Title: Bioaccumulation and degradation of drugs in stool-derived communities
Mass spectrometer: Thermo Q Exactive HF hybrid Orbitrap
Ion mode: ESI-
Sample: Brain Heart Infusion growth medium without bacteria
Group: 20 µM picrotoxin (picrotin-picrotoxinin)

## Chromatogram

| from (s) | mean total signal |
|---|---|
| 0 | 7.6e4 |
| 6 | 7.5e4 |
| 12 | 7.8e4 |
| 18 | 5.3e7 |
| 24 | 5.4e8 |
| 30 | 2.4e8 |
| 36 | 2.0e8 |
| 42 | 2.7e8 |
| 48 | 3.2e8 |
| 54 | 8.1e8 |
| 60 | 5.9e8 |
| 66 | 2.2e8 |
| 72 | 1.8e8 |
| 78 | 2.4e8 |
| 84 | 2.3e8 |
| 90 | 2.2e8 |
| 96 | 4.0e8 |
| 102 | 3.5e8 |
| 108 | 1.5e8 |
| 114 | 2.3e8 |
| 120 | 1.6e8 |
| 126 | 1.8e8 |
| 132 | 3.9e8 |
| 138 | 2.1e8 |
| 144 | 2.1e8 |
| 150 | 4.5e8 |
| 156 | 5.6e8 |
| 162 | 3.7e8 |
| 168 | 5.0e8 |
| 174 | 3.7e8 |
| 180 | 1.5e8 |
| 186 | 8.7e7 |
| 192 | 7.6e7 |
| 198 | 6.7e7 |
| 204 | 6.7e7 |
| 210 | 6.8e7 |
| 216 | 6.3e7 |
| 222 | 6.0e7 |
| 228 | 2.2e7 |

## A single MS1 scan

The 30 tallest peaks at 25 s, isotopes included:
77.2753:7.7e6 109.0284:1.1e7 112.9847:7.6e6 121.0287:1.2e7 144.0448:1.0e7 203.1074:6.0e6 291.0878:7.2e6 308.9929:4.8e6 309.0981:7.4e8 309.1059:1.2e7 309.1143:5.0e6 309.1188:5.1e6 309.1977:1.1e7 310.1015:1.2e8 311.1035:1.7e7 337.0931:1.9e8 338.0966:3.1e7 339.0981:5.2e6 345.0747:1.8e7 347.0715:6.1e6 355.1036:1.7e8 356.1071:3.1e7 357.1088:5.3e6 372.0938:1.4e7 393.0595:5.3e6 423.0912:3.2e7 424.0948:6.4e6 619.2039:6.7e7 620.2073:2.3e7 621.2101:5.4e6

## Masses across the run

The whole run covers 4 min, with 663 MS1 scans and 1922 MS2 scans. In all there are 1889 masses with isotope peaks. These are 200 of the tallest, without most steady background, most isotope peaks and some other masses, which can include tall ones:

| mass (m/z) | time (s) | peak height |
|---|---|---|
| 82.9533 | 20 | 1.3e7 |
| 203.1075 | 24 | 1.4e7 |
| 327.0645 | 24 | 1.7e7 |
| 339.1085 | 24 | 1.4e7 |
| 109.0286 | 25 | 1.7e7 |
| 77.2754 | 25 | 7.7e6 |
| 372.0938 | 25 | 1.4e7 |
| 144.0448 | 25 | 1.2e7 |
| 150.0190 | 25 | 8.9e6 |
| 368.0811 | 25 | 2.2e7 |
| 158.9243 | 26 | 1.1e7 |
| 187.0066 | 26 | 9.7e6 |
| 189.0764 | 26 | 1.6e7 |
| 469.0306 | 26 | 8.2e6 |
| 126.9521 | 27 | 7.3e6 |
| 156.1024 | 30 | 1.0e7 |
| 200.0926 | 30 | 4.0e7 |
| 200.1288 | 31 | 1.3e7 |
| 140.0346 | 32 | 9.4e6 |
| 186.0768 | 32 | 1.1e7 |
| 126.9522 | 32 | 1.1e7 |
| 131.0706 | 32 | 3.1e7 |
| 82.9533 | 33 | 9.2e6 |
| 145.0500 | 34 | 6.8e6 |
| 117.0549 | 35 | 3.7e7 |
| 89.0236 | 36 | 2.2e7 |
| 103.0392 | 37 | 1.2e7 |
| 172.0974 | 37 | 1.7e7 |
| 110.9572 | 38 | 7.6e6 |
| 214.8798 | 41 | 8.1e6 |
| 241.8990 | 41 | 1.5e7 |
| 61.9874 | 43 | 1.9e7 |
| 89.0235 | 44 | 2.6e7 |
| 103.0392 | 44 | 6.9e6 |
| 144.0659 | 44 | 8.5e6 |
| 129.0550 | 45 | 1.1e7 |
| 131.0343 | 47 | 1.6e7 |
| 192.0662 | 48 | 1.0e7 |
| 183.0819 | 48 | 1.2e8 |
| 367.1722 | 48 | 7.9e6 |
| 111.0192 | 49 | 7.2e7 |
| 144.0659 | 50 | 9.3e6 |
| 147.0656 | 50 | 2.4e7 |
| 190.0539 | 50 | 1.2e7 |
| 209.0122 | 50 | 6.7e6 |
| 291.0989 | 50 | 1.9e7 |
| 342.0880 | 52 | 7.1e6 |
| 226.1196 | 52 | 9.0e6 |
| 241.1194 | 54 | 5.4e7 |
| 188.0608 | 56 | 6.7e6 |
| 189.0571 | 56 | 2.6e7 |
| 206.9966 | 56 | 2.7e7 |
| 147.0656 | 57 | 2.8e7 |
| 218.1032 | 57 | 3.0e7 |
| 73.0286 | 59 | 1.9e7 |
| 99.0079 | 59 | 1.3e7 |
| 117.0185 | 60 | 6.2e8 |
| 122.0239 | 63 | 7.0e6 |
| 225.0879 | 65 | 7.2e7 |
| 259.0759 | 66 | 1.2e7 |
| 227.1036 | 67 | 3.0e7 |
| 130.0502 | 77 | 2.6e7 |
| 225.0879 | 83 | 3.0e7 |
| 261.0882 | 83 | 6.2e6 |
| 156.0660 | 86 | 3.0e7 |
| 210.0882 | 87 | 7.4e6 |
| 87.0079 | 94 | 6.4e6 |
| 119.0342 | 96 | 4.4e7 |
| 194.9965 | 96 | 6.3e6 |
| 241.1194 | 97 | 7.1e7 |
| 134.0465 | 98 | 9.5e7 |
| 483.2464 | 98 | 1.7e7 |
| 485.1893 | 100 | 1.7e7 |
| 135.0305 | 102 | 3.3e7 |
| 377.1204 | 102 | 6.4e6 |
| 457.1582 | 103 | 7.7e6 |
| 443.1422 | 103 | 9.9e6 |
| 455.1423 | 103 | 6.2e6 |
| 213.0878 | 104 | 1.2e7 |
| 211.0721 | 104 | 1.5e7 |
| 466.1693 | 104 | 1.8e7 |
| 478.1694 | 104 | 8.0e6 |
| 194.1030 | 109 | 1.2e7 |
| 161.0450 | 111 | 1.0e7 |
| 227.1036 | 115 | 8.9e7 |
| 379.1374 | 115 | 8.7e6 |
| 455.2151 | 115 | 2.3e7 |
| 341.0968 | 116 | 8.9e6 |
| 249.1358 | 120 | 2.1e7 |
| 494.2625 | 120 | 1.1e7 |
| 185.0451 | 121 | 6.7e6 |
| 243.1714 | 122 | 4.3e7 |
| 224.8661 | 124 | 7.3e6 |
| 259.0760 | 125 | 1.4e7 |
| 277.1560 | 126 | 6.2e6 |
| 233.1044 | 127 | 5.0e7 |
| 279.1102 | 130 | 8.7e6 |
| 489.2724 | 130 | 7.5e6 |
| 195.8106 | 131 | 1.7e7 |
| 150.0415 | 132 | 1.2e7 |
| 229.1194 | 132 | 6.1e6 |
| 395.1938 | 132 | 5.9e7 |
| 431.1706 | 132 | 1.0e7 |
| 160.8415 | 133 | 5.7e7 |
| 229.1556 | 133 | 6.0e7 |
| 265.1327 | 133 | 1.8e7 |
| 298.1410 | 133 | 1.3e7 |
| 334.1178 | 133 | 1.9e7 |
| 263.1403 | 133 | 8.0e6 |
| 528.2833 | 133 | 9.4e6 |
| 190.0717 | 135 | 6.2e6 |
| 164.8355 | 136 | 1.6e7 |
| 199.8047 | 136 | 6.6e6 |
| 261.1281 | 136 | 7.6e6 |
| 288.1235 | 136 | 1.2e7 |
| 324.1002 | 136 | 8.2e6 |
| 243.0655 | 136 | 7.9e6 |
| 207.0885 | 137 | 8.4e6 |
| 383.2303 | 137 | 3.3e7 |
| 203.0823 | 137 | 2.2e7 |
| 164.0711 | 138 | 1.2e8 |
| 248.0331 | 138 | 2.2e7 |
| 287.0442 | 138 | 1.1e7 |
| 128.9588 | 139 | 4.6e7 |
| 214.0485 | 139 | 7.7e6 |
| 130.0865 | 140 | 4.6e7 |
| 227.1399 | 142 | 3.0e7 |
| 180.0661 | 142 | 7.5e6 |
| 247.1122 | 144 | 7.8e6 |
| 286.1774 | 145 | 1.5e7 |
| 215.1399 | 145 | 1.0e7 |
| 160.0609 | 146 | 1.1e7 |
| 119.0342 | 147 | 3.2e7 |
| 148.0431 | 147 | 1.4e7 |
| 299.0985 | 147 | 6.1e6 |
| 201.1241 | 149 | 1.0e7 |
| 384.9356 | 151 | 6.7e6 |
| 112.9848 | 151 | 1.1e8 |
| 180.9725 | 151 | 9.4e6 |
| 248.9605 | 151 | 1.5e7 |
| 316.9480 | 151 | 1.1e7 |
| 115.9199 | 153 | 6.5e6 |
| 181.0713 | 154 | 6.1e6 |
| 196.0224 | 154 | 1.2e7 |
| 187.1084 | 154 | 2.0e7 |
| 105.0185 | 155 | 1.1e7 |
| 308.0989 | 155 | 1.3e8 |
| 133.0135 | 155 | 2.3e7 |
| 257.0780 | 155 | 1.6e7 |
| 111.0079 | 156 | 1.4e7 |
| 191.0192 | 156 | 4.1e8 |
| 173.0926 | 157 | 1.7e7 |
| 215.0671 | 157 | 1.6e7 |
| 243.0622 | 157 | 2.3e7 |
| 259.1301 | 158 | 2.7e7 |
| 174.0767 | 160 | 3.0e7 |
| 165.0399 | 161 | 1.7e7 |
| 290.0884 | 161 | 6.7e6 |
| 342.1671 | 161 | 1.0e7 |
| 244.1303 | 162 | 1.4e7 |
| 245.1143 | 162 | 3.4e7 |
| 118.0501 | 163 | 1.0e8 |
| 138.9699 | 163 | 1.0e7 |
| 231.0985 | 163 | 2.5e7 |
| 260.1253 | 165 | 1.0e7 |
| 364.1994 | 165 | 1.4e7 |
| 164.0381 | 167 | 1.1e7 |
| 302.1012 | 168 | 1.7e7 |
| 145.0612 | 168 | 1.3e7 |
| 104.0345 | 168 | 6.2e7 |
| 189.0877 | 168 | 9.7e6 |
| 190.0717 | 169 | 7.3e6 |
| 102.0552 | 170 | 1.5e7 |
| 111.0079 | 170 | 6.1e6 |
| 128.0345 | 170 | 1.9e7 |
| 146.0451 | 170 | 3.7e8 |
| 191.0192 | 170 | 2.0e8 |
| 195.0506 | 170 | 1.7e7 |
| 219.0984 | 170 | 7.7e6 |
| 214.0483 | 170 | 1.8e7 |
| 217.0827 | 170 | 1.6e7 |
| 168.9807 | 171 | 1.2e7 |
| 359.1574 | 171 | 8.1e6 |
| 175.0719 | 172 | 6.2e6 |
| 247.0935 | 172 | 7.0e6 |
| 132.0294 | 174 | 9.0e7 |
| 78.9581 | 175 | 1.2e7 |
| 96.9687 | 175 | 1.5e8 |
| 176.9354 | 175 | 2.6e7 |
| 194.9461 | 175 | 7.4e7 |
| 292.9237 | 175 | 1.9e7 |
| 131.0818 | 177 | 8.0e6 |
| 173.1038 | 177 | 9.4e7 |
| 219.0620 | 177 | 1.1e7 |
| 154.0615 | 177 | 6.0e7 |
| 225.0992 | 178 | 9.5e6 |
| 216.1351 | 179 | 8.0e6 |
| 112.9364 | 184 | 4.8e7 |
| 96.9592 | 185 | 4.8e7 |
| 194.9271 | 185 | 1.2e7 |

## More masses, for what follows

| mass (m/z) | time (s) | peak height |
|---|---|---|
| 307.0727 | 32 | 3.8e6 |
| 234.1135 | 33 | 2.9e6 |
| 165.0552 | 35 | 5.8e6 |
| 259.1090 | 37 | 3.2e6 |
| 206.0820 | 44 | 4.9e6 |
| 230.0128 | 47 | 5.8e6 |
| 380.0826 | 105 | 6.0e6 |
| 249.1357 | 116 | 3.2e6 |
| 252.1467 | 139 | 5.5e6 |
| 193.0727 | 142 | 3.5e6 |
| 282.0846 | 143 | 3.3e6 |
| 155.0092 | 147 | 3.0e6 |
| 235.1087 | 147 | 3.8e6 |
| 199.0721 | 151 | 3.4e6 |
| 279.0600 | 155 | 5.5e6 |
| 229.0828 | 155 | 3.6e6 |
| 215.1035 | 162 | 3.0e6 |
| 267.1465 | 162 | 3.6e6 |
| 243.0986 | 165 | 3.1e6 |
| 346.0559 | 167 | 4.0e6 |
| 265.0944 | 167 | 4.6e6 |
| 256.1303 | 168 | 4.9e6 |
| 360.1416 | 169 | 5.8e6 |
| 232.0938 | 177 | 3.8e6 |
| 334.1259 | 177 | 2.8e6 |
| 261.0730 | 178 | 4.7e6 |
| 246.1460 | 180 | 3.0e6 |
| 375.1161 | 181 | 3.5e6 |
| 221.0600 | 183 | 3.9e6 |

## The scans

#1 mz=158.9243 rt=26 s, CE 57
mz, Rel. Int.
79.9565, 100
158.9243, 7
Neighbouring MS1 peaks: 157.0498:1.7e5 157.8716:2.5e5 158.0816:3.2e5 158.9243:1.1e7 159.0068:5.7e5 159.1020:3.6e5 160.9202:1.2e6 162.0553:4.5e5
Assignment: [M-H]- of CH4O3S3, probably (sulfodisulfanyl)methane, CSSS(=O)(=O)O.
Candidates for CH4O3S3 [M-H]-, with the chance of each:
(sulfodisulfanyl)methane, CSSS(=O)(=O)O: 0.78
something else: 0.22

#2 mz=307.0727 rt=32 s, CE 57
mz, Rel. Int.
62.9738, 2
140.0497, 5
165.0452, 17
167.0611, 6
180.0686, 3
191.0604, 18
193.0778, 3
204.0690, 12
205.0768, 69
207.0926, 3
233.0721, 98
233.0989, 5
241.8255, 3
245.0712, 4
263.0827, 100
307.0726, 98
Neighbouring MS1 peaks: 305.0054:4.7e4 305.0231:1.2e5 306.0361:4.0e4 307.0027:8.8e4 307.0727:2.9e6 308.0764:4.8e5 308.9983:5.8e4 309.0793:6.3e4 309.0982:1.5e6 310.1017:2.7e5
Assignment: [M-H]- of C17H12N2O4, probably Flazin, O=C(O)c1cc2c([nH]c3ccccc32)c(-c2ccc(CO)o2)n1. Class: Harmala alkaloids.
Peak formulas, by exact mass:
140.0497: C10H6N- (C7H5NO4 lost)
167.0611: C11H7N2- (C6H4O4 lost)
191.0604: C13H7N2- (C4H4O4 lost)
205.0768: C14H9N2- (C3H2O4 lost)
233.0721: C15H9N2O- (C2H2O3 lost)
245.0712: C16H9N2O- (CH2O3 lost)
263.0827: C16H11N2O2- (CO2 lost)
307.0726: C17H11N2O4- precursor
Candidates for C17H12N2O4 [M-H]-, with the chance of each:
Flazin, O=C(O)c1cc2c([nH]c3ccccc32)c(-c2ccc(CO)o2)n1: 0.75
something else: 0.25

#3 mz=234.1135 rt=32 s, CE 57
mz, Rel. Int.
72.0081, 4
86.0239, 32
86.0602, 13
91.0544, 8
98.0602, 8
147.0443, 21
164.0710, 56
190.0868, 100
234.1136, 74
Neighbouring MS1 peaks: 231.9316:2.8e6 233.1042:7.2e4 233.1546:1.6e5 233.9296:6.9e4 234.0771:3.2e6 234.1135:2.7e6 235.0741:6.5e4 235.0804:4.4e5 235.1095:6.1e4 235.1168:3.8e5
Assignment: [M-H]- of C13H17NO3, probably Phe-C4:0, CCCC(=O)NC(Cc1ccccc1)C(=O)O. The spectrum may be mixed.
Peak formulas, by exact mass:
86.0239: C3H4NO2- (C10H12O lost)
86.0602: C4H8NO- from *NC(=O)CCC
91.0544: C7H7- from *Cc1ccccc1
98.0602: C5H8NO- (C8H8O2 lost)
147.0443: C9H7O2- from *C(Cc1ccccc1)C(=O)O
164.0710: C9H10NO2- from *NC(Cc1ccccc1)C(=O)O
190.0868: C11H12NO2- (C2H4O lost)
234.1136: C13H16NO3- precursor
Candidates for C13H17NO3 [M-H]-, with the chance of each:
Phe-C4:0, CCCC(=O)NC(Cc1ccccc1)C(=O)O: 0.78
2-(2-methylpropanoylamino)-3-phenylpropanoic acid, CC(C)C(=O)NC(Cc1ccccc1)C(=O)O: 0.10
something else: 0.12

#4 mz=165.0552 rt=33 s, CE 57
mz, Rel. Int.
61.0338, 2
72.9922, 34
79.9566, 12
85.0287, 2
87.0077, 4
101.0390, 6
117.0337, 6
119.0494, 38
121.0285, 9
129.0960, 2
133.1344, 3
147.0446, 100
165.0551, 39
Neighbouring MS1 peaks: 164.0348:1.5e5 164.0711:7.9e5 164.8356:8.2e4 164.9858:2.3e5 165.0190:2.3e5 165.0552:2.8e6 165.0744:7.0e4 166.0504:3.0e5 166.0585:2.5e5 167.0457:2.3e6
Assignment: [M-H]- of 3-phenyllactic acid (C9H10O3); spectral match. O=C(O)C(O)Cc1ccccc1. Class: Phenylpropanoids and polyketides > Phenylpropanoic acids.
Peak formulas, by exact mass:
72.9922: C2HO3- (C7H8 lost)
101.0390: C8H5- (CH2O2 + H2O lost)
117.0337: C8H5O- (CH4O2 lost)
119.0494: C8H7O- (CH2O2 lost)
147.0446: C9H7O2- (H2O lost)
165.0551: C9H9O3- precursor

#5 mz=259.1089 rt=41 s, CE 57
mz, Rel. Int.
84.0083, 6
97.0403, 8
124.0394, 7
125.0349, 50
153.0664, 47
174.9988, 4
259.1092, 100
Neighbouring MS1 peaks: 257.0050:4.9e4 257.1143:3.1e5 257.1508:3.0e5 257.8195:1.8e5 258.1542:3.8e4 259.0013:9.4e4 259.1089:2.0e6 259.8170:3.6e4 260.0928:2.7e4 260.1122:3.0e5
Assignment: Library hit: cyclo(tyrosyl-prolyl); C14H16N2O3; [M-H]-; O=C1C(Cc2ccc(O)cc2)N=C(O)C2CCCN12. Regioisomers cannot be ruled out by MS2. Class: Organic acids and derivatives > Carboxylic acids and derivatives.
Peak formulas, by exact mass:
84.0083: C3H2NO2- (C11H13NO lost)
97.0403: C4H5N2O- (C10H10O2 lost)
124.0394: C6H6NO2- (C8H9NO lost)
125.0349: C5H5N2O2- (C9H10O lost)
153.0664: C7H9N2O2- from *C1N=C(O)C2CCCN2C1=O
259.1092: C14H15N2O3- precursor

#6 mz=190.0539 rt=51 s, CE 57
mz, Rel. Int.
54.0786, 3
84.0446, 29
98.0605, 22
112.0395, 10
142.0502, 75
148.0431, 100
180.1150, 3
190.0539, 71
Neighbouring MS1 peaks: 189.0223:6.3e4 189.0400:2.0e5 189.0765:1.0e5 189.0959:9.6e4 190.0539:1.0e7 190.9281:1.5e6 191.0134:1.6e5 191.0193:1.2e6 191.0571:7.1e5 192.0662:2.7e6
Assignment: Level 2: N-acetyl-dl-methionine | C7H13NO3S | [M-H]- | C(CC(N=C(C)O)C(=O)O)SC. Class: Carboxylic acids and derivatives.
Peak formulas, by exact mass:
84.0446: C4H6NO- (C3H6O2S lost)
98.0605: C5H8NO- (C2H4O2S lost)
112.0395: C5H6NO2- (C2H6OS lost)
142.0502: C6H8NO3- (CH4S lost)
148.0431: C5H10NO2S- (C2H2O lost)
190.0539: C7H12NO3S- precursor

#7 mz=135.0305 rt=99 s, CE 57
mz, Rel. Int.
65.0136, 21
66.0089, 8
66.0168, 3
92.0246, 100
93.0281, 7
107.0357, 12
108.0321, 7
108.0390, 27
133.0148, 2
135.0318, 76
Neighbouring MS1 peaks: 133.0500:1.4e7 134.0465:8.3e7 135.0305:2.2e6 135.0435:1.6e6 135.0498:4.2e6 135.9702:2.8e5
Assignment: Level 2: Hypoxanthine | C5H4N4O | [M-H]- | n1c[nH]c(=O)c2nc[nH]c12 Regioisomers cannot be ruled out by MS2. (Organoheterocyclic compounds / Imidazopyrimidines).
Peak formulas, by exact mass:
65.0136: C3HN2- (C2H2N2O lost)
92.0246: C4H2N3- (HNCO lost)
107.0357: C4H3N4- (CO lost)
135.0318: C5H3N4O- precursor

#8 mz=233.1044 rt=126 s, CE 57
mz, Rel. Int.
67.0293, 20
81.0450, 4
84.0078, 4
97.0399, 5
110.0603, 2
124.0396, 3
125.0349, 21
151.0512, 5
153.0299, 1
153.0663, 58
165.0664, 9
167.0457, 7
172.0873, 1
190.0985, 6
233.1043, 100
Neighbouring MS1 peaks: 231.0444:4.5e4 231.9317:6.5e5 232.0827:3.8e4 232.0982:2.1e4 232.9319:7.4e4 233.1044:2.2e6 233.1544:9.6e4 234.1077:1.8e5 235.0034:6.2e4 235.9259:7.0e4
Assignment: C11H14N4O2, [M-H]-: Cyclo(his-pro) or an isomer (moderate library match). O=C1NC(Cc2cnc[nH]2)C(=O)N2CCCC12.
Peak formulas, by exact mass:
67.0293: C3H3N2- (C8H10N2O2 lost)
81.0450: C4H5N2- (C7H8N2O2 lost)
84.0078: C3H2NO2- (C8H11N3 lost)
97.0399: C4H5N2O- (C7H8N2O lost)
125.0349: C5H5N2O2- (C6H8N2 lost)
151.0512: C7H7N2O2- (C4H6N2 lost)
153.0663: C7H9N2O2- (C4H4N2 lost)
165.0664: C8H9N2O2- (C3H4N2 lost)
190.0985: C10H12N3O- (HNCO lost)
233.1043: C11H13N4O2- precursor

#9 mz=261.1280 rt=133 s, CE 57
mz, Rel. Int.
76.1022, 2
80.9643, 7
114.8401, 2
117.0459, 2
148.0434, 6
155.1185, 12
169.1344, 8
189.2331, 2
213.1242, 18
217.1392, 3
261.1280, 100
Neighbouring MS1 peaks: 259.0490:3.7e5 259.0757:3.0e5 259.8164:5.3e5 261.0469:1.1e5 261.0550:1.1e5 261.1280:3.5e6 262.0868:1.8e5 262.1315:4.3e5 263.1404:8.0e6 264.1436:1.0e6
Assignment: [M-H]- of C11H22N2O3S; a weak lead is Leu-met, CSCCC(NC(=O)C(N)CC(C)C)C(=O)O or something close to it. Class: Carboxylic acids and derivatives.
Peak formulas, by exact mass:
80.9643: HO3S- (C11H20N2 lost)
117.0459: C7H5N2-
148.0434: C5H10NO2S- (C6H11NO lost)
155.1185: C8H15N2O- (C3H6O2S lost)
169.1344: C9H17N2O- (C2H4O2S lost)
213.1242: C10H17N2O3- (CH4S lost)
261.1280: C11H21N2O3S- precursor
Candidates for C11H22N2O3S [M-H]-, with the chance of each:
H-Ile-Met-OH, CCC(C)C(N)C(=O)NC(CCSC)C(=O)O: 0.18
Leu-met, CSCCC(NC(=O)C(N)CC(C)C)C(=O)O: 0.18
something else: 0.64

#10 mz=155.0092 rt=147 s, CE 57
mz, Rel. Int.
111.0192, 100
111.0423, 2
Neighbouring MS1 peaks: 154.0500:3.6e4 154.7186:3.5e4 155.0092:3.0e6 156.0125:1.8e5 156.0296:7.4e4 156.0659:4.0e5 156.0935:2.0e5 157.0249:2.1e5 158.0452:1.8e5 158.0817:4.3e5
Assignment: [M-H]- of C5H4N2O4; best candidate, uncertain: Orotic acid, O=C(O)c1cc(O)nc(O)n1.
Peak formulas, by exact mass:
111.0192: C4H3N2O2- (CO2 lost)
Candidates for C5H4N2O4 [M-H]-, with the chance of each:
Orotic acid, O=C(O)c1cc(O)nc(O)n1: 0.56
something else: 0.44

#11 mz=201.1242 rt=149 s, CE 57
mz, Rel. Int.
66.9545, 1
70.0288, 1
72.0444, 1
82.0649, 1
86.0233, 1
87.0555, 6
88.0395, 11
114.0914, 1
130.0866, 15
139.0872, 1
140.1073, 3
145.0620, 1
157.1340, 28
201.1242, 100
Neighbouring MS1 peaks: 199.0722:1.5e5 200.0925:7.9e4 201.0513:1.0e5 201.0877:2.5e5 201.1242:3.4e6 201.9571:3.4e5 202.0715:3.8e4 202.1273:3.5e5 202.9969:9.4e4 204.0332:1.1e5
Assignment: [M-H]- of Ala-Leu (C9H18N2O3); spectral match. CC(C)CC(NC(=O)C(C)N)C(=O)O The isomer Ala-Ile (CCC(C)C(NC(=O)C(C)N)C(=O)O) fits about as well. Compound class: Organic acids and derivatives > Carboxylic acids and derivatives.
Peak formulas, by exact mass:
70.0288: C3H4NO- (C6H13NO2 lost)
87.0555: C3H7N2O- (C6H10O2 lost)
130.0866: C6H12NO2- (C3H5NO lost)
140.1073: C8H14NO- (CH3NO2 lost)
157.1340: C8H17N2O- (CO2 lost)
201.1242: C9H17N2O3- precursor

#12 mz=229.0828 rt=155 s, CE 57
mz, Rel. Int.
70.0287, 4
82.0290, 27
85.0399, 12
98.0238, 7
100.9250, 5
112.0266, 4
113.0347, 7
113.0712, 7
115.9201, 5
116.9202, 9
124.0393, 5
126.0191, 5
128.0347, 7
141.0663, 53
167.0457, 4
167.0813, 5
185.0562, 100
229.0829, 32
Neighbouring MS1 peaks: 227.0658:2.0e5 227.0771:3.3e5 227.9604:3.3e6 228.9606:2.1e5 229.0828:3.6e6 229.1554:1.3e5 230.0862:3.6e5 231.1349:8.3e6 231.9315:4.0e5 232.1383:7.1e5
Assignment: Likely CC(O)C(NC(=O)C1CCC(=O)N1)C(=O)O or a close isomer (C9H14N2O5, [M-H]-). Class: Carboxylic acids and derivatives.
Peak formulas, by exact mass:
70.0287: C3H4NO- (C6H9NO4 lost)
82.0290: C4H4NO- (C5H9NO4 lost)
85.0399: C3H5N2O- (C6H8O4 lost)
98.0238: C4H4NO2- (C5H9NO3 lost)
113.0347: C4H5N2O2- (C5H8O3 lost)
113.0712: C5H9N2O- (C4H4O4 lost)
124.0393: C6H6NO2- (C3H7NO3 lost)
126.0191: C5H4NO3- (C4H9NO2 lost)
128.0347: C5H6NO3- (C4H7NO2 lost)
141.0663: C6H9N2O2- (C3H4O3 lost)
167.0457: C7H7N2O3- (C2H6O2 lost)
167.0813: C8H11N2O2- (CH2O3 lost)
185.0562: C7H9N2O4- (C2H4O lost)
229.0829: C9H13N2O5- precursor

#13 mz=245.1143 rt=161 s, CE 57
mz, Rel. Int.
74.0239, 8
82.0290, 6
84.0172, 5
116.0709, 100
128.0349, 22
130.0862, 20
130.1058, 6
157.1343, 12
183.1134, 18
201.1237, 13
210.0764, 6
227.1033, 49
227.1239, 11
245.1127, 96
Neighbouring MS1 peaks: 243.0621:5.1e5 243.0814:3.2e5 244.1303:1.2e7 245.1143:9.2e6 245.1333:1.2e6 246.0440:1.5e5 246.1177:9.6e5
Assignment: [M-H]- of C10H18N2O5. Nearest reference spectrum Val-Glu, CC(C)C(N)C(=O)NC(CCC(=O)O)C(=O)O; the fit is partial, so an isomer is as likely. (Organic acids and derivatives > Carboxylic acids and derivatives).
Peak formulas, by exact mass:
116.0709: C5H10NO2- (C5H7NO3 lost)
128.0349: C5H6NO3- (C5H11NO2 lost)
157.1343: C8H17N2O- (C2O4 lost)
183.1134: C9H15N2O2- (CH2O3 lost)
201.1237: C9H17N2O3- (CO2 lost)
227.1033: C10H15N2O4- (H2O lost)
245.1127: C10H17N2O5- precursor

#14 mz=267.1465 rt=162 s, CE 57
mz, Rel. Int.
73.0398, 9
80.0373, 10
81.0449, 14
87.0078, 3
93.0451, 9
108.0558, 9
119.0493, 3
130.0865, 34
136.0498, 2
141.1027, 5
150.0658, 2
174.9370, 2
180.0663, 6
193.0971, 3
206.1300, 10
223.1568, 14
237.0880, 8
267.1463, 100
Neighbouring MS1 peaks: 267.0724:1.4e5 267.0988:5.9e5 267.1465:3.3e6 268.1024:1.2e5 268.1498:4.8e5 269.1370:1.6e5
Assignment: [M-H]- of C12H20N4O3; a weak lead is Histidinyl-Leucine, CC(C)CC(NC(=O)C(N)Cc1c[nH]cn1)C(=O)O or something close to it. Class: Carboxylic acids and derivatives.
Peak formulas, by exact mass:
73.0398: C2H5N2O- (C10H14N2O2 lost)
81.0449: C4H5N2- (C8H14N2O3 lost)
87.0078: C3H3O3- (C9H16N4 lost)
93.0451: C5H5N2- (C7H14N2O3 lost)
108.0558: C5H6N3- (C7H13NO3 lost)
119.0493: C8H7O- (C4H12N4O2 lost)
130.0865: C6H12NO2- (C6H7N3O lost)
136.0498: C6H6N3O- (C6H13NO2 lost)
141.1027: C7H13N2O- (C5H6N2O2 lost)
150.0658: C7H8N3O- (C5H11NO2 lost)
180.0663: C9H10NO3- (C3H9N3 lost)
193.0971: C10H13N2O2- (C2H6N2O lost)
206.1300: C11H16N3O- (CH3NO2 lost)
223.1568: C11H19N4O- (CO2 lost)
267.1463: C12H19N4O3- precursor
Candidates for C12H20N4O3 [M-H]-, with the chance of each:
Histidinyl-Leucine, CC(C)CC(NC(=O)C(N)Cc1c[nH]cn1)C(=O)O: 0.26
Histidinyl-Isoleucine, CCC(C)C(NC(=O)C(N)Cc1c[nH]cn1)C(=O)O: 0.16
something else: 0.58

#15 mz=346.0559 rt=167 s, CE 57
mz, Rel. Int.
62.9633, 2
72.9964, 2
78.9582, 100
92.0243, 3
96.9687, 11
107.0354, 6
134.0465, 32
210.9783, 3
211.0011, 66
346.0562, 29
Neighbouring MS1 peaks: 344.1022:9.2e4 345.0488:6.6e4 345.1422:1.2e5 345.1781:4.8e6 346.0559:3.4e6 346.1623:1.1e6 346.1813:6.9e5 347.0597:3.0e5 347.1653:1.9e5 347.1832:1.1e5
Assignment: [M-H]- of 3'-AMP (C10H14N5O7P); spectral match. C1(OP(=O)(O)O)C(CO)OC(n2cnc3c(N)ncnc32)C1O.
Peak formulas, by exact mass:
78.9582: O3P- metaphosphate
92.0243: C4H2N3-
96.9687: H2O4P- dihydrogen phosphate
346.0562: C10H13N5O7P- precursor

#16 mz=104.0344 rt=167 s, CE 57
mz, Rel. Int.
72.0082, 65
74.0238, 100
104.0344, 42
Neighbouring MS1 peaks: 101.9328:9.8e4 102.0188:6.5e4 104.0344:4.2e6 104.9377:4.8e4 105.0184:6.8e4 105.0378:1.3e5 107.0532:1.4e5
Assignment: [M-H]- of C3H7NO3, probably SERINE, NC(CO)C(=O)O. Class: Carboxylic acids and derivatives. This scan alone may not settle the call.
Peak formulas, by exact mass:
72.0082: C2H2NO2- (CH4O lost)
74.0238: C2H4NO2- glycinate
104.0344: C3H6NO3- precursor
Candidates for C3H7NO3 [M-H]-, with the chance of each:
SERINE, NC(CO)C(=O)O: 0.86
something else: 0.14

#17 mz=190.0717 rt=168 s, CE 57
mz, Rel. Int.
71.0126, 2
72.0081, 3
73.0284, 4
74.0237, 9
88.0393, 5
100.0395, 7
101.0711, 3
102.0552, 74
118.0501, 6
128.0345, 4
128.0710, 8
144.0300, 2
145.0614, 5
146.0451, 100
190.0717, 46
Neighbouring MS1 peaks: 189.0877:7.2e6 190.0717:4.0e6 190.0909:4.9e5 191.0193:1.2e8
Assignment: [M-H]- of C7H13NO5; best candidate, uncertain: N-lactoylthreonine, CC(O)C(=O)NC(C(=O)O)C(C)O. Class: Carboxylic acids and derivatives.
Peak formulas, by exact mass:
74.0237: C2H4NO2- (C5H8O3 lost)
88.0393: C3H6NO2- (C4H6O3 lost)
100.0395: C4H6NO2- (C3H6O3 lost)
102.0552: C4H8NO2- (C3H4O3 lost)
118.0501: C4H8NO3- (C3H4O2 lost)
128.0710: C6H10NO2- (CH2O3 lost)
146.0451: C5H8NO4- (C2H4O lost)
190.0717: C7H12NO5- precursor
Candidates for C7H13NO5 [M-H]-, with the chance of each:
N-lactoylthreonine, CC(O)C(=O)NC(C(=O)O)C(C)O: 0.64
something else: 0.36

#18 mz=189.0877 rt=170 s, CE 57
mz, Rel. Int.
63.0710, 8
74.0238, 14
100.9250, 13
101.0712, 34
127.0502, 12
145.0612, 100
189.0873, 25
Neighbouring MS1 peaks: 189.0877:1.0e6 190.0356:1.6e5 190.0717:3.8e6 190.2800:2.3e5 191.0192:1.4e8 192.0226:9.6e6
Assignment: [M-H]- of C7H14N2O4; a weak lead is alanyl-threonine, CC(N)C(=O)NC(C(=O)O)C(C)O or something close to it. Class: Carboxylic acids and derivatives.
Peak formulas, by exact mass:
74.0238: C2H4NO2- (C5H9NO2 lost)
101.0712: C4H9N2O- (C3H4O3 lost)
127.0502: C5H7N2O2- (C2H6O2 lost)
145.0612: C5H9N2O3- (C2H4O lost)
189.0873: C7H13N2O4- precursor

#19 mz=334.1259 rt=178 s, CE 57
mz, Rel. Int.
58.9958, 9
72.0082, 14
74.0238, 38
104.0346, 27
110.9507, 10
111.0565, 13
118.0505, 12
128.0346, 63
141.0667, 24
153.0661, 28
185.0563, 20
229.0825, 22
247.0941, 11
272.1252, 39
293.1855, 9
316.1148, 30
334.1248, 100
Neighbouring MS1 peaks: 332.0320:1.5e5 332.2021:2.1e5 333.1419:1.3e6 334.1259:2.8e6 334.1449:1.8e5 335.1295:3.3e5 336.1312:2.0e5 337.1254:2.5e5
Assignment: [M-H]- of C12H21N3O8; a weak lead is Thr-Glu-Ser, CC(O)C(N)C(=O)NC(CCC(=O)O)C(=O)NC(CO)C(=O)O or something close to it.
Peak formulas, by exact mass:
72.0082: C2H2NO2-
74.0238: C2H4NO2-
104.0346: C3H6NO3-
111.0565: C5H7N2O-
118.0505: C4H8NO3-
128.0346: C5H6NO3-
141.0667: C6H9N2O2- (C6H11NO6 lost)
153.0661: C7H9N2O2- (C5H11NO6 lost)
185.0563: C7H9N2O4- (C5H11NO4 lost)
229.0825: C9H13N2O5- (C3H7NO3 lost)
272.1252: C11H18N3O5- (CH2O3 lost)
316.1148: C12H18N3O7- (H2O lost)
334.1248: C12H20N3O8- precursor

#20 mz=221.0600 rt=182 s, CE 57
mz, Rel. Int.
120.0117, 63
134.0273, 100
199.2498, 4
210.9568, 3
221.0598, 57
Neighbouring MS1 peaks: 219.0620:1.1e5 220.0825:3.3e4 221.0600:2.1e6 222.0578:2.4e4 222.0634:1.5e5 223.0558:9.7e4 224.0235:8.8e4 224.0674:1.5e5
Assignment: [M-H]- of C7H14N2O4S; best candidate, uncertain: Cystathionine, NC(CCSCC(N)C(=O)O)C(=O)O. Class: Carboxylic acids and derivatives.
Peak formulas, by exact mass:
120.0117: C3H6NO2S- (C4H7NO2 lost)
134.0273: C4H8NO2S- (C3H5NO2 lost)
221.0598: C7H13N2O4S- precursor
Candidates for C7H14N2O4S [M-H]-, with the chance of each:
Cystathionine, NC(CCSCC(N)C(=O)O)C(=O)O: 0.58
CC(SCC(N)C(=O)O)C(N)C(=O)O: 0.07
something else: 0.35

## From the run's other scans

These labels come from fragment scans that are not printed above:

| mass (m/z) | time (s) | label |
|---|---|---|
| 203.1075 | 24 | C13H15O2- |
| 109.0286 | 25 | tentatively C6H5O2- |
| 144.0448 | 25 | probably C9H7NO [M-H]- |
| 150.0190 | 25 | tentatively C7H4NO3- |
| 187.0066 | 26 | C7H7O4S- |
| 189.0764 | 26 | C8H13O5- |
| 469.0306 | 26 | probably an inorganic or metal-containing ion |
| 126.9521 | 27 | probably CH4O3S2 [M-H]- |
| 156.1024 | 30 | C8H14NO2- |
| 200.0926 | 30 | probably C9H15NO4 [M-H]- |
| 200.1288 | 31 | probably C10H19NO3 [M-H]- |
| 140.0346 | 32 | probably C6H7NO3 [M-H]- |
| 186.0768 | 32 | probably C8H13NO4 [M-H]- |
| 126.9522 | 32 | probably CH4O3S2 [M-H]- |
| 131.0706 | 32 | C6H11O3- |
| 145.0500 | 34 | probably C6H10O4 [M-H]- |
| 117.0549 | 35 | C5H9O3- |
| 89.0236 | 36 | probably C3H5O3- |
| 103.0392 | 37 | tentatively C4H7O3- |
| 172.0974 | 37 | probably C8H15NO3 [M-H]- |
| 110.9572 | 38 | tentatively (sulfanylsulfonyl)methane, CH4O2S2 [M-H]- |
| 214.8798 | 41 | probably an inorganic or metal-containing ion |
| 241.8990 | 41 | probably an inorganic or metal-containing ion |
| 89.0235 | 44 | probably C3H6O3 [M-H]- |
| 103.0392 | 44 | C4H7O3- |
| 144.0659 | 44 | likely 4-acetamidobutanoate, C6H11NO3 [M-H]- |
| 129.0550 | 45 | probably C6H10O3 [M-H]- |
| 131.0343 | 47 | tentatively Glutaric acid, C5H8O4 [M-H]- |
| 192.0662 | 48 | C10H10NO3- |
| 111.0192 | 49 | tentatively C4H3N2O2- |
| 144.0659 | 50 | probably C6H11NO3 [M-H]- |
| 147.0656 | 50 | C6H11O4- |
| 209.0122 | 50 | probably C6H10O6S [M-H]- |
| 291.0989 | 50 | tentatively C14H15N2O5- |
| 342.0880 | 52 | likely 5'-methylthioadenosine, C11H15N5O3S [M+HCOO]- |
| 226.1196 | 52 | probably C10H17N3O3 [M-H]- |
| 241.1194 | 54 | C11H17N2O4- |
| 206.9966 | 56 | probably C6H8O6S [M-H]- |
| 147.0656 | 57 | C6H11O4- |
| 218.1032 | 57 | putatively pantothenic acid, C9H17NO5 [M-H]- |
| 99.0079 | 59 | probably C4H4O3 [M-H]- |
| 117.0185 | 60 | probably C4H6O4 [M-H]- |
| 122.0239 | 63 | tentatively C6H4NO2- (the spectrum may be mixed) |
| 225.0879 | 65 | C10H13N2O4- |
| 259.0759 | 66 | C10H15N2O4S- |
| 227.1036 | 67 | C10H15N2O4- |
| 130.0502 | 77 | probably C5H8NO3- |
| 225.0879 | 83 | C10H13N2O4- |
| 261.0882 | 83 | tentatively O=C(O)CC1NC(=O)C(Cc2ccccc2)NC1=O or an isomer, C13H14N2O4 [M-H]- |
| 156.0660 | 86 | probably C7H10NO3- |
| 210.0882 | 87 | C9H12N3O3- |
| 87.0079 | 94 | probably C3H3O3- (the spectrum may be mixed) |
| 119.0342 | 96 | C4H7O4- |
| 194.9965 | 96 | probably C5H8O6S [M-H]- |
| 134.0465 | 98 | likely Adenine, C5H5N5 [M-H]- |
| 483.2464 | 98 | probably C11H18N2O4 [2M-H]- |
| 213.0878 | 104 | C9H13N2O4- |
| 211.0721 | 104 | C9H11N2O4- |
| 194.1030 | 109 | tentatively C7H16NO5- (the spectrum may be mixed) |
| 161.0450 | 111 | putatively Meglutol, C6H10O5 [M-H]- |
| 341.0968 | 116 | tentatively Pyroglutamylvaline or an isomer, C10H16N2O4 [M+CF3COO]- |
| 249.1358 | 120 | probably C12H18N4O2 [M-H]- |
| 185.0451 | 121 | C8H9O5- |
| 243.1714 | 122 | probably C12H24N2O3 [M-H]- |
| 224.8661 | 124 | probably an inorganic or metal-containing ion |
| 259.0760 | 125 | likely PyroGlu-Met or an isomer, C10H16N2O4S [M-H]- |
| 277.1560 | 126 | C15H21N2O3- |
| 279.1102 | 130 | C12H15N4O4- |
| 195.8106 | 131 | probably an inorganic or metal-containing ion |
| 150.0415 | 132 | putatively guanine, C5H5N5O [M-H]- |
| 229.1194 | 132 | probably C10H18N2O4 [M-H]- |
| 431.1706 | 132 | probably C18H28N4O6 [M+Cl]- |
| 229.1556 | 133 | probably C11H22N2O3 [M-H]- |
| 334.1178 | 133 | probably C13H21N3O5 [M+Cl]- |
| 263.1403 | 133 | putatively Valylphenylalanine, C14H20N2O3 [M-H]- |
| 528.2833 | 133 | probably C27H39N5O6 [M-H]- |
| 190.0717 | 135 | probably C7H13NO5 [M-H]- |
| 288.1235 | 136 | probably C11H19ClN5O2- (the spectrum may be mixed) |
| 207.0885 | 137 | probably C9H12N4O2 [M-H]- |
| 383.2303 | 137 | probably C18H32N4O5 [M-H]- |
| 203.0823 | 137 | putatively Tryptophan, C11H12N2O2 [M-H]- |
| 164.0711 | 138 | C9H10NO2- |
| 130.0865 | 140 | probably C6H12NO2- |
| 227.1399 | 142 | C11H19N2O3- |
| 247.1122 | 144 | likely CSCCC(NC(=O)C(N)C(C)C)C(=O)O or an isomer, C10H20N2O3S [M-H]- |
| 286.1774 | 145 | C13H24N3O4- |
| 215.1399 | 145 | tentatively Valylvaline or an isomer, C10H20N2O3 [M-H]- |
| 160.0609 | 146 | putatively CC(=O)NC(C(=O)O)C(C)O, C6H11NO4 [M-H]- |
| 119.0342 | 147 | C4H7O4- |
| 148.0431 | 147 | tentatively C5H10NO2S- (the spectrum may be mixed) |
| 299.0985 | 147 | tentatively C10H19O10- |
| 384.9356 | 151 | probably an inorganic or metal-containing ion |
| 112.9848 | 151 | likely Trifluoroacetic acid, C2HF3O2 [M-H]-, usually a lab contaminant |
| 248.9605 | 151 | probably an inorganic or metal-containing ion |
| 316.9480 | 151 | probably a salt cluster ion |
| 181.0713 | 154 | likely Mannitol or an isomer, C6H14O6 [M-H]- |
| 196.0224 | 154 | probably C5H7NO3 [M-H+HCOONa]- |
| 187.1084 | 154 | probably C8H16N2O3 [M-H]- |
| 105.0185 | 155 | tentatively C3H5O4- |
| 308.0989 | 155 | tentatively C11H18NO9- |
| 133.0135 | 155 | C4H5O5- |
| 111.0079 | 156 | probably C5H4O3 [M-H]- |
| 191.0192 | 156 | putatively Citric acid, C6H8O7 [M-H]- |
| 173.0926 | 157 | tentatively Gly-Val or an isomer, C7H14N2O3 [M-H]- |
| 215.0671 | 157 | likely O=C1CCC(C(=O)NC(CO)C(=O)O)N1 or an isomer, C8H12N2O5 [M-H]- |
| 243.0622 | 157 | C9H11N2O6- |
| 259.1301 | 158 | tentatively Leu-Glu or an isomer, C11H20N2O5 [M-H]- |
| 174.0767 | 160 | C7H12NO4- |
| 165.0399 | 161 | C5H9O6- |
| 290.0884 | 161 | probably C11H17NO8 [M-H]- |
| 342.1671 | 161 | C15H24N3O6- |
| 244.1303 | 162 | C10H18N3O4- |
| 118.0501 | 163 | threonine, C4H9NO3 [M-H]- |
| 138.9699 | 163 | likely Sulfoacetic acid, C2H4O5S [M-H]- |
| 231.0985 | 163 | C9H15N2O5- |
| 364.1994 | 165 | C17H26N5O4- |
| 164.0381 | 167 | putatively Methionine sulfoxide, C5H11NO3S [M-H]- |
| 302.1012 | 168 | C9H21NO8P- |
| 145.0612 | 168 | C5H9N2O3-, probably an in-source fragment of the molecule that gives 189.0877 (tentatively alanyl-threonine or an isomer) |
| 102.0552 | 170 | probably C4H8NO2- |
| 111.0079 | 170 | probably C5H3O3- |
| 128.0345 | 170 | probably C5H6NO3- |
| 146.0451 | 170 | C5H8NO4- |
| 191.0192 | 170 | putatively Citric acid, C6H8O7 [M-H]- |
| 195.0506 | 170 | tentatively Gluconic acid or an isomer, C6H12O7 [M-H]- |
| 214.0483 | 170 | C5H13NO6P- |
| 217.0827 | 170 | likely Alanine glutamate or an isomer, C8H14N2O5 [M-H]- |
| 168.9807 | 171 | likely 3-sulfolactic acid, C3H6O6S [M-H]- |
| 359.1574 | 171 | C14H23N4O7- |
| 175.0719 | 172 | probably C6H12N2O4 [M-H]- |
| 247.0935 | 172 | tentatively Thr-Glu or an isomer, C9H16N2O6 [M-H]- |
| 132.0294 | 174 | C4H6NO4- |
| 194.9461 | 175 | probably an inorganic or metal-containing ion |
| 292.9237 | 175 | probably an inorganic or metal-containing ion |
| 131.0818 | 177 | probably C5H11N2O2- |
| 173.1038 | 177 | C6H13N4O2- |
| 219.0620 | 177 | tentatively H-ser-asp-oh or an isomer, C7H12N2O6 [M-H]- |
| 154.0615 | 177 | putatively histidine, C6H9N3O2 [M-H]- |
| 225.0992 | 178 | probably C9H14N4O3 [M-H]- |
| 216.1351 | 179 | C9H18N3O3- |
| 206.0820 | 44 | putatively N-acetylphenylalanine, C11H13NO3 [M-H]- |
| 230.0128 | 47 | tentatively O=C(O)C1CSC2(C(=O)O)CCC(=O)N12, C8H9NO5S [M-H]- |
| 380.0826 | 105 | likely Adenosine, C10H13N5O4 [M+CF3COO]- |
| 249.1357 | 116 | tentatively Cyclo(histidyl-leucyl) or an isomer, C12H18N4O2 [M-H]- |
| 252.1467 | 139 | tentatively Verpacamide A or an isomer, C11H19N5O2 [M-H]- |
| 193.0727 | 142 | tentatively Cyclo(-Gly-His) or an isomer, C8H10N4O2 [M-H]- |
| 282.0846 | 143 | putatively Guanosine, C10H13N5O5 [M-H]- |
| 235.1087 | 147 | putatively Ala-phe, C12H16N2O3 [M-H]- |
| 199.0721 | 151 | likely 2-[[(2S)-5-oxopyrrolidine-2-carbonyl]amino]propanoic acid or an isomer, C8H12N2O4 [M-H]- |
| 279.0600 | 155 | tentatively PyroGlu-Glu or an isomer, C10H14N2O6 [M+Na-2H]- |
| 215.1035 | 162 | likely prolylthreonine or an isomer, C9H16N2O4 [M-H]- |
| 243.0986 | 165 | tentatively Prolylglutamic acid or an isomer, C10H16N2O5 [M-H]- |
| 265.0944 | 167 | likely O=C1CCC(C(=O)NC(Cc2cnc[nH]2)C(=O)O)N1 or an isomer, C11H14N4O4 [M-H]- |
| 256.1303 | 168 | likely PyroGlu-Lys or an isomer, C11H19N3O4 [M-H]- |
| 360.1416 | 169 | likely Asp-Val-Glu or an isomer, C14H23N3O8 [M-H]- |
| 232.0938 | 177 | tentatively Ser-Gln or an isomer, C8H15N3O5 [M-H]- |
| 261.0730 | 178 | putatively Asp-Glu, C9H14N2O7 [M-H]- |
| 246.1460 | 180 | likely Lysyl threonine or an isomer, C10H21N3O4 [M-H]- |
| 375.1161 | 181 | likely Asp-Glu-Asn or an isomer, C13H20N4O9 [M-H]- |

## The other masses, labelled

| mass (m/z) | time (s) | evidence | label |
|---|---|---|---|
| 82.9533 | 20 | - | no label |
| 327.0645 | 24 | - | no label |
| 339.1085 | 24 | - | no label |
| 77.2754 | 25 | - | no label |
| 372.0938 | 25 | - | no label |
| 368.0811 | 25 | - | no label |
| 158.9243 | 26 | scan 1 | likely (sulfodisulfanyl)methane, CH4O3S3 [M-H]- |
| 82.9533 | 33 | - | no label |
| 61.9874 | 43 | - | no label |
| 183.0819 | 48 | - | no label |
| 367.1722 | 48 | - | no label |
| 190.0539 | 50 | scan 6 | putatively N-acetyl-dl-methionine, C7H13NO3S [M-H]- |
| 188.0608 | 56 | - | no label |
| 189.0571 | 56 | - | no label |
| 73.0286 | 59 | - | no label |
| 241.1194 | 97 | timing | probably [M-H]- of the molecule that gives 483.2464 (C11H18N2O4) |
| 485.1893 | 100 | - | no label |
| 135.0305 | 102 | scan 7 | putatively Hypoxanthine, C5H4N4O [M-H]- |
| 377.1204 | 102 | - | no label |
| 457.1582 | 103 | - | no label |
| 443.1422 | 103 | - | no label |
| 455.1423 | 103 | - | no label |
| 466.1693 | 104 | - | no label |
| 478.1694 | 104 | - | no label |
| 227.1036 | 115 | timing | probably [M-H]- of the molecule that gives 341.0968 (tentatively Pyroglutamylvaline or an isomer) |
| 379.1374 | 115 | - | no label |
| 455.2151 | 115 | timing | probably [2M-H]- of the molecule that gives 341.0968 (tentatively Pyroglutamylvaline or an isomer) |
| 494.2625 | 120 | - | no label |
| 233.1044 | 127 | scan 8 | tentatively Cyclo(his-pro) or an isomer, C11H14N4O2 [M-H]- |
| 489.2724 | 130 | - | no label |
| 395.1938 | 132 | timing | probably [M-H]- of the molecule that gives 431.1706 (C18H28N4O6) |
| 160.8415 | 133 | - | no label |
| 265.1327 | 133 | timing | probably [M+Cl]- of the molecule that gives 229.1556 (C11H22N2O3) |
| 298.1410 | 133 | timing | probably [M-H]- of the molecule that gives 334.1178 (C13H21N3O5) |
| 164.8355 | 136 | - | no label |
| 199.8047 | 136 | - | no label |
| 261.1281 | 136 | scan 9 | tentatively Leu-met or an isomer, C11H22N2O3S [M-H]- |
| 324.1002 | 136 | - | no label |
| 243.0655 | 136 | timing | probably [M+Cl]- of the molecule that gives 207.0885 (C9H12N4O2) |
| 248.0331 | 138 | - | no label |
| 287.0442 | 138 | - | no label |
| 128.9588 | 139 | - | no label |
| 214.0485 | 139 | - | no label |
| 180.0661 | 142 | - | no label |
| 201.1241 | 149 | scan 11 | putatively Ala-Leu or an isomer, C9H18N2O3 [M-H]- |
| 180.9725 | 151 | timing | probably [M-H+HCOONa]- of the molecule that gives 112.9848 (likely Trifluoroacetic acid), usually a lab contaminant |
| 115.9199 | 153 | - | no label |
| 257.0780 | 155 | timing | probably [M-H]- of the molecule that gives 279.0600 (tentatively PyroGlu-Glu or an isomer) |
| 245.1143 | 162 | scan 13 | tentatively Val-Glu or an isomer, C10H18N2O5 [M-H]- |
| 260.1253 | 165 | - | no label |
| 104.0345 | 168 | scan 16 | likely SERINE, C3H7NO3 [M-H]- |
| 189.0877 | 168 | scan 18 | tentatively alanyl-threonine or an isomer, C7H14N2O4 [M-H]- |
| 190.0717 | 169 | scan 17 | tentatively N-lactoylthreonine, C7H13NO5 [M-H]- |
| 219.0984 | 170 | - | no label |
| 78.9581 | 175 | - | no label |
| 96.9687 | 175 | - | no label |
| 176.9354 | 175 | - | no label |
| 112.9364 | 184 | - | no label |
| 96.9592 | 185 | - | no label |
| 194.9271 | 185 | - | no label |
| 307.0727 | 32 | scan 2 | likely Flazin, C17H12N2O4 [M-H]- |
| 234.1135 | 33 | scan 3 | likely Phe-C4:0, C13H17NO3 [M-H]- (the spectrum may be mixed) |
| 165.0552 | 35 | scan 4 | putatively 3-phenyllactic acid, C9H10O3 [M-H]- |
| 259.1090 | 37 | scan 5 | putatively cyclo(tyrosyl-prolyl), C14H16N2O3 [M-H]- |
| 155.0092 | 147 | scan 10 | tentatively Orotic acid, C5H4N2O4 [M-H]- |
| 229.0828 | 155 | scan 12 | likely CC(O)C(NC(=O)C1CCC(=O)N1)C(=O)O or an isomer, C9H14N2O5 [M-H]- |
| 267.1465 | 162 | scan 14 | tentatively Histidinyl-Leucine or an isomer, C12H20N4O3 [M-H]- |
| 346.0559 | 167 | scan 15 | putatively 3'-AMP, C10H14N5O7P [M-H]- |
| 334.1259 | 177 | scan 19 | tentatively Thr-Glu-Ser or an isomer, C12H21N3O8 [M-H]- |
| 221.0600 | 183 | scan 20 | tentatively Cystathionine, C7H14N2O4S [M-H]- |

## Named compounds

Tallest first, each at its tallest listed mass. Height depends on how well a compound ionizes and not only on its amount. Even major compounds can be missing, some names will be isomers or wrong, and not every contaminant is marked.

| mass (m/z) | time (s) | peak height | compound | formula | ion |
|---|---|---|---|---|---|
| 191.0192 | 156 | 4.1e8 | putatively Citric acid | C6H8O7 | [M-H]- |
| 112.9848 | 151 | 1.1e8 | likely Trifluoroacetic acid, usually a lab contaminant | C2HF3O2 | [M-H]- |
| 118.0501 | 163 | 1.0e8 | threonine | C4H9NO3 | [M-H]- |
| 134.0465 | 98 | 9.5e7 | likely Adenine | C5H5N5 | [M-H]- |
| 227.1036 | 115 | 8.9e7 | tentatively Pyroglutamylvaline or an isomer | C10H16N2O4 | probably [M-H]- |
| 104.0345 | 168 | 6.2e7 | likely SERINE | C3H7NO3 | [M-H]- |
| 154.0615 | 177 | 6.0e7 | putatively histidine | C6H9N3O2 | [M-H]- |
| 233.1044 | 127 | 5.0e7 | tentatively Cyclo(his-pro) or an isomer | C11H14N4O2 | [M-H]- |
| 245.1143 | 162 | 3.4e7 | tentatively Val-Glu or an isomer | C10H18N2O5 | [M-H]- |
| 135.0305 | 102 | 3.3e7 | putatively Hypoxanthine | C5H4N4O | [M-H]- |
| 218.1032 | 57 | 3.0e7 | putatively pantothenic acid | C9H17NO5 | [M-H]- |
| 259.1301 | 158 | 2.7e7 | tentatively Leu-Glu or an isomer | C11H20N2O5 | [M-H]- |
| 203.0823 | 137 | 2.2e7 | putatively Tryptophan | C11H12N2O2 | [M-H]- |
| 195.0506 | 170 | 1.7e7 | tentatively Gluconic acid or an isomer | C6H12O7 | [M-H]- |
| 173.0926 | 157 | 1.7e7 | tentatively Gly-Val or an isomer | C7H14N2O3 | [M-H]- |
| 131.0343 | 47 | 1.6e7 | tentatively Glutaric acid | C5H8O4 | [M-H]- |
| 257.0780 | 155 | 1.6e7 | tentatively PyroGlu-Glu or an isomer | C10H14N2O6 | probably [M-H]- |
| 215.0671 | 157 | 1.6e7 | likely O=C1CCC(C(=O)NC(CO)C(=O)O)N1 or an isomer | C8H12N2O5 | [M-H]- |
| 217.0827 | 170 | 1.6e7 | likely Alanine glutamate or an isomer | C8H14N2O5 | [M-H]- |
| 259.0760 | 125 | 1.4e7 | likely PyroGlu-Met or an isomer | C10H16N2O4S | [M-H]- |
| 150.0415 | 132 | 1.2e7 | putatively guanine | C5H5N5O | [M-H]- |
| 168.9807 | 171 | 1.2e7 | likely 3-sulfolactic acid | C3H6O6S | [M-H]- |
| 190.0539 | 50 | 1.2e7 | putatively N-acetyl-dl-methionine | C7H13NO3S | [M-H]- |
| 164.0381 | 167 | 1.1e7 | putatively Methionine sulfoxide | C5H11NO3S | [M-H]- |
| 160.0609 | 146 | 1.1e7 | putatively CC(=O)NC(C(=O)O)C(C)O | C6H11NO4 | [M-H]- |
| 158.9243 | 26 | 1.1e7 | likely (sulfodisulfanyl)methane | CH4O3S3 | [M-H]- |
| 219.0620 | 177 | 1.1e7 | tentatively H-ser-asp-oh or an isomer | C7H12N2O6 | [M-H]- |
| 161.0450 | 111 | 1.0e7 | putatively Meglutol | C6H10O5 | [M-H]- |
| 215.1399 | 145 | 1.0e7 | tentatively Valylvaline or an isomer | C10H20N2O3 | [M-H]- |
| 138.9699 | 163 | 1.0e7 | likely Sulfoacetic acid | C2H4O5S | [M-H]- |
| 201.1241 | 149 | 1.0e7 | putatively Ala-Leu or an isomer | C9H18N2O3 | [M-H]- |
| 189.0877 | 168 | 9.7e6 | tentatively alanyl-threonine or an isomer | C7H14N2O4 | [M-H]- |
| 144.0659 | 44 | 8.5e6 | likely 4-acetamidobutanoate | C6H11NO3 | [M-H]- |
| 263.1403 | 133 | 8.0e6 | putatively Valylphenylalanine | C14H20N2O3 | [M-H]- |
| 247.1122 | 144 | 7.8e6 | likely CSCCC(NC(=O)C(N)C(C)C)C(=O)O or an isomer | C10H20N2O3S | [M-H]- |
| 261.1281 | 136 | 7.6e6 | tentatively Leu-met or an isomer | C11H22N2O3S | [M-H]- |
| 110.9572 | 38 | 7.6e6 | tentatively (sulfanylsulfonyl)methane | CH4O2S2 | [M-H]- |
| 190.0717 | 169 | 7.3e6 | tentatively N-lactoylthreonine | C7H13NO5 | [M-H]- |
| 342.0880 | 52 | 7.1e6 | likely 5'-methylthioadenosine | C11H15N5O3S | [M+HCOO]- |
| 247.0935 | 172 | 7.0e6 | tentatively Thr-Glu or an isomer | C9H16N2O6 | [M-H]- |
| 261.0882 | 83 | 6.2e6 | tentatively O=C(O)CC1NC(=O)C(Cc2ccccc2)NC1=O or an isomer | C13H14N2O4 | [M-H]- |
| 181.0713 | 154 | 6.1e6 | likely Mannitol or an isomer | C6H14O6 | [M-H]- |
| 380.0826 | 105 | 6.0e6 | likely Adenosine | C10H13N5O4 | [M+CF3COO]- |
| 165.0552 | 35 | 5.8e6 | putatively 3-phenyllactic acid | C9H10O3 | [M-H]- |
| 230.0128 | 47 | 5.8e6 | tentatively O=C(O)C1CSC2(C(=O)O)CCC(=O)N12 | C8H9NO5S | [M-H]- |
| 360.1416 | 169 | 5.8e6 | likely Asp-Val-Glu or an isomer | C14H23N3O8 | [M-H]- |
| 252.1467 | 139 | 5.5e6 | tentatively Verpacamide A or an isomer | C11H19N5O2 | [M-H]- |
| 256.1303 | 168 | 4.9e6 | likely PyroGlu-Lys or an isomer | C11H19N3O4 | [M-H]- |
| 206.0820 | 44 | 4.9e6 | putatively N-acetylphenylalanine | C11H13NO3 | [M-H]- |
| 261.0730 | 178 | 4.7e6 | putatively Asp-Glu | C9H14N2O7 | [M-H]- |
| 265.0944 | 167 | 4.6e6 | likely O=C1CCC(C(=O)NC(Cc2cnc[nH]2)C(=O)O)N1 or an isomer | C11H14N4O4 | [M-H]- |
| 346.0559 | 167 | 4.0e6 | putatively 3'-AMP | C10H14N5O7P | [M-H]- |
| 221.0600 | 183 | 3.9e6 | tentatively Cystathionine | C7H14N2O4S | [M-H]- |
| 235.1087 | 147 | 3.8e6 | putatively Ala-phe | C12H16N2O3 | [M-H]- |
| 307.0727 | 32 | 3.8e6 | likely Flazin | C17H12N2O4 | [M-H]- |
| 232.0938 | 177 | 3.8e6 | tentatively Ser-Gln or an isomer | C8H15N3O5 | [M-H]- |
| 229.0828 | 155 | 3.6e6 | likely CC(O)C(NC(=O)C1CCC(=O)N1)C(=O)O or an isomer | C9H14N2O5 | [M-H]- |
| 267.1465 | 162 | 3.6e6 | tentatively Histidinyl-Leucine or an isomer | C12H20N4O3 | [M-H]- |
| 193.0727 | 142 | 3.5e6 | tentatively Cyclo(-Gly-His) or an isomer | C8H10N4O2 | [M-H]- |
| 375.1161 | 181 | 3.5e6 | likely Asp-Glu-Asn or an isomer | C13H20N4O9 | [M-H]- |
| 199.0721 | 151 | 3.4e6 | likely 2-[[(2S)-5-oxopyrrolidine-2-carbonyl]amino]propanoic acid or an isomer | C8H12N2O4 | [M-H]- |
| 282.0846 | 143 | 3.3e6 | putatively Guanosine | C10H13N5O5 | [M-H]- |
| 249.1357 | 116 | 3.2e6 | tentatively Cyclo(histidyl-leucyl) or an isomer | C12H18N4O2 | [M-H]- |
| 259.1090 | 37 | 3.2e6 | putatively cyclo(tyrosyl-prolyl) | C14H16N2O3 | [M-H]- |
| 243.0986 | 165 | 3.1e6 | tentatively Prolylglutamic acid or an isomer | C10H16N2O5 | [M-H]- |
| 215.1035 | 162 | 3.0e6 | likely prolylthreonine or an isomer | C9H16N2O4 | [M-H]- |
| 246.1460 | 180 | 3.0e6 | likely Lysyl threonine or an isomer | C10H21N3O4 | [M-H]- |
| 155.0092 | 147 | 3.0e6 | tentatively Orotic acid | C5H4N2O4 | [M-H]- |
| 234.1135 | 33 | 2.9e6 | likely Phe-C4:0 (the spectrum may be mixed) | C13H17NO3 | [M-H]- |
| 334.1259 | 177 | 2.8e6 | tentatively Thr-Glu-Ser or an isomer | C12H21N3O8 | [M-H]- |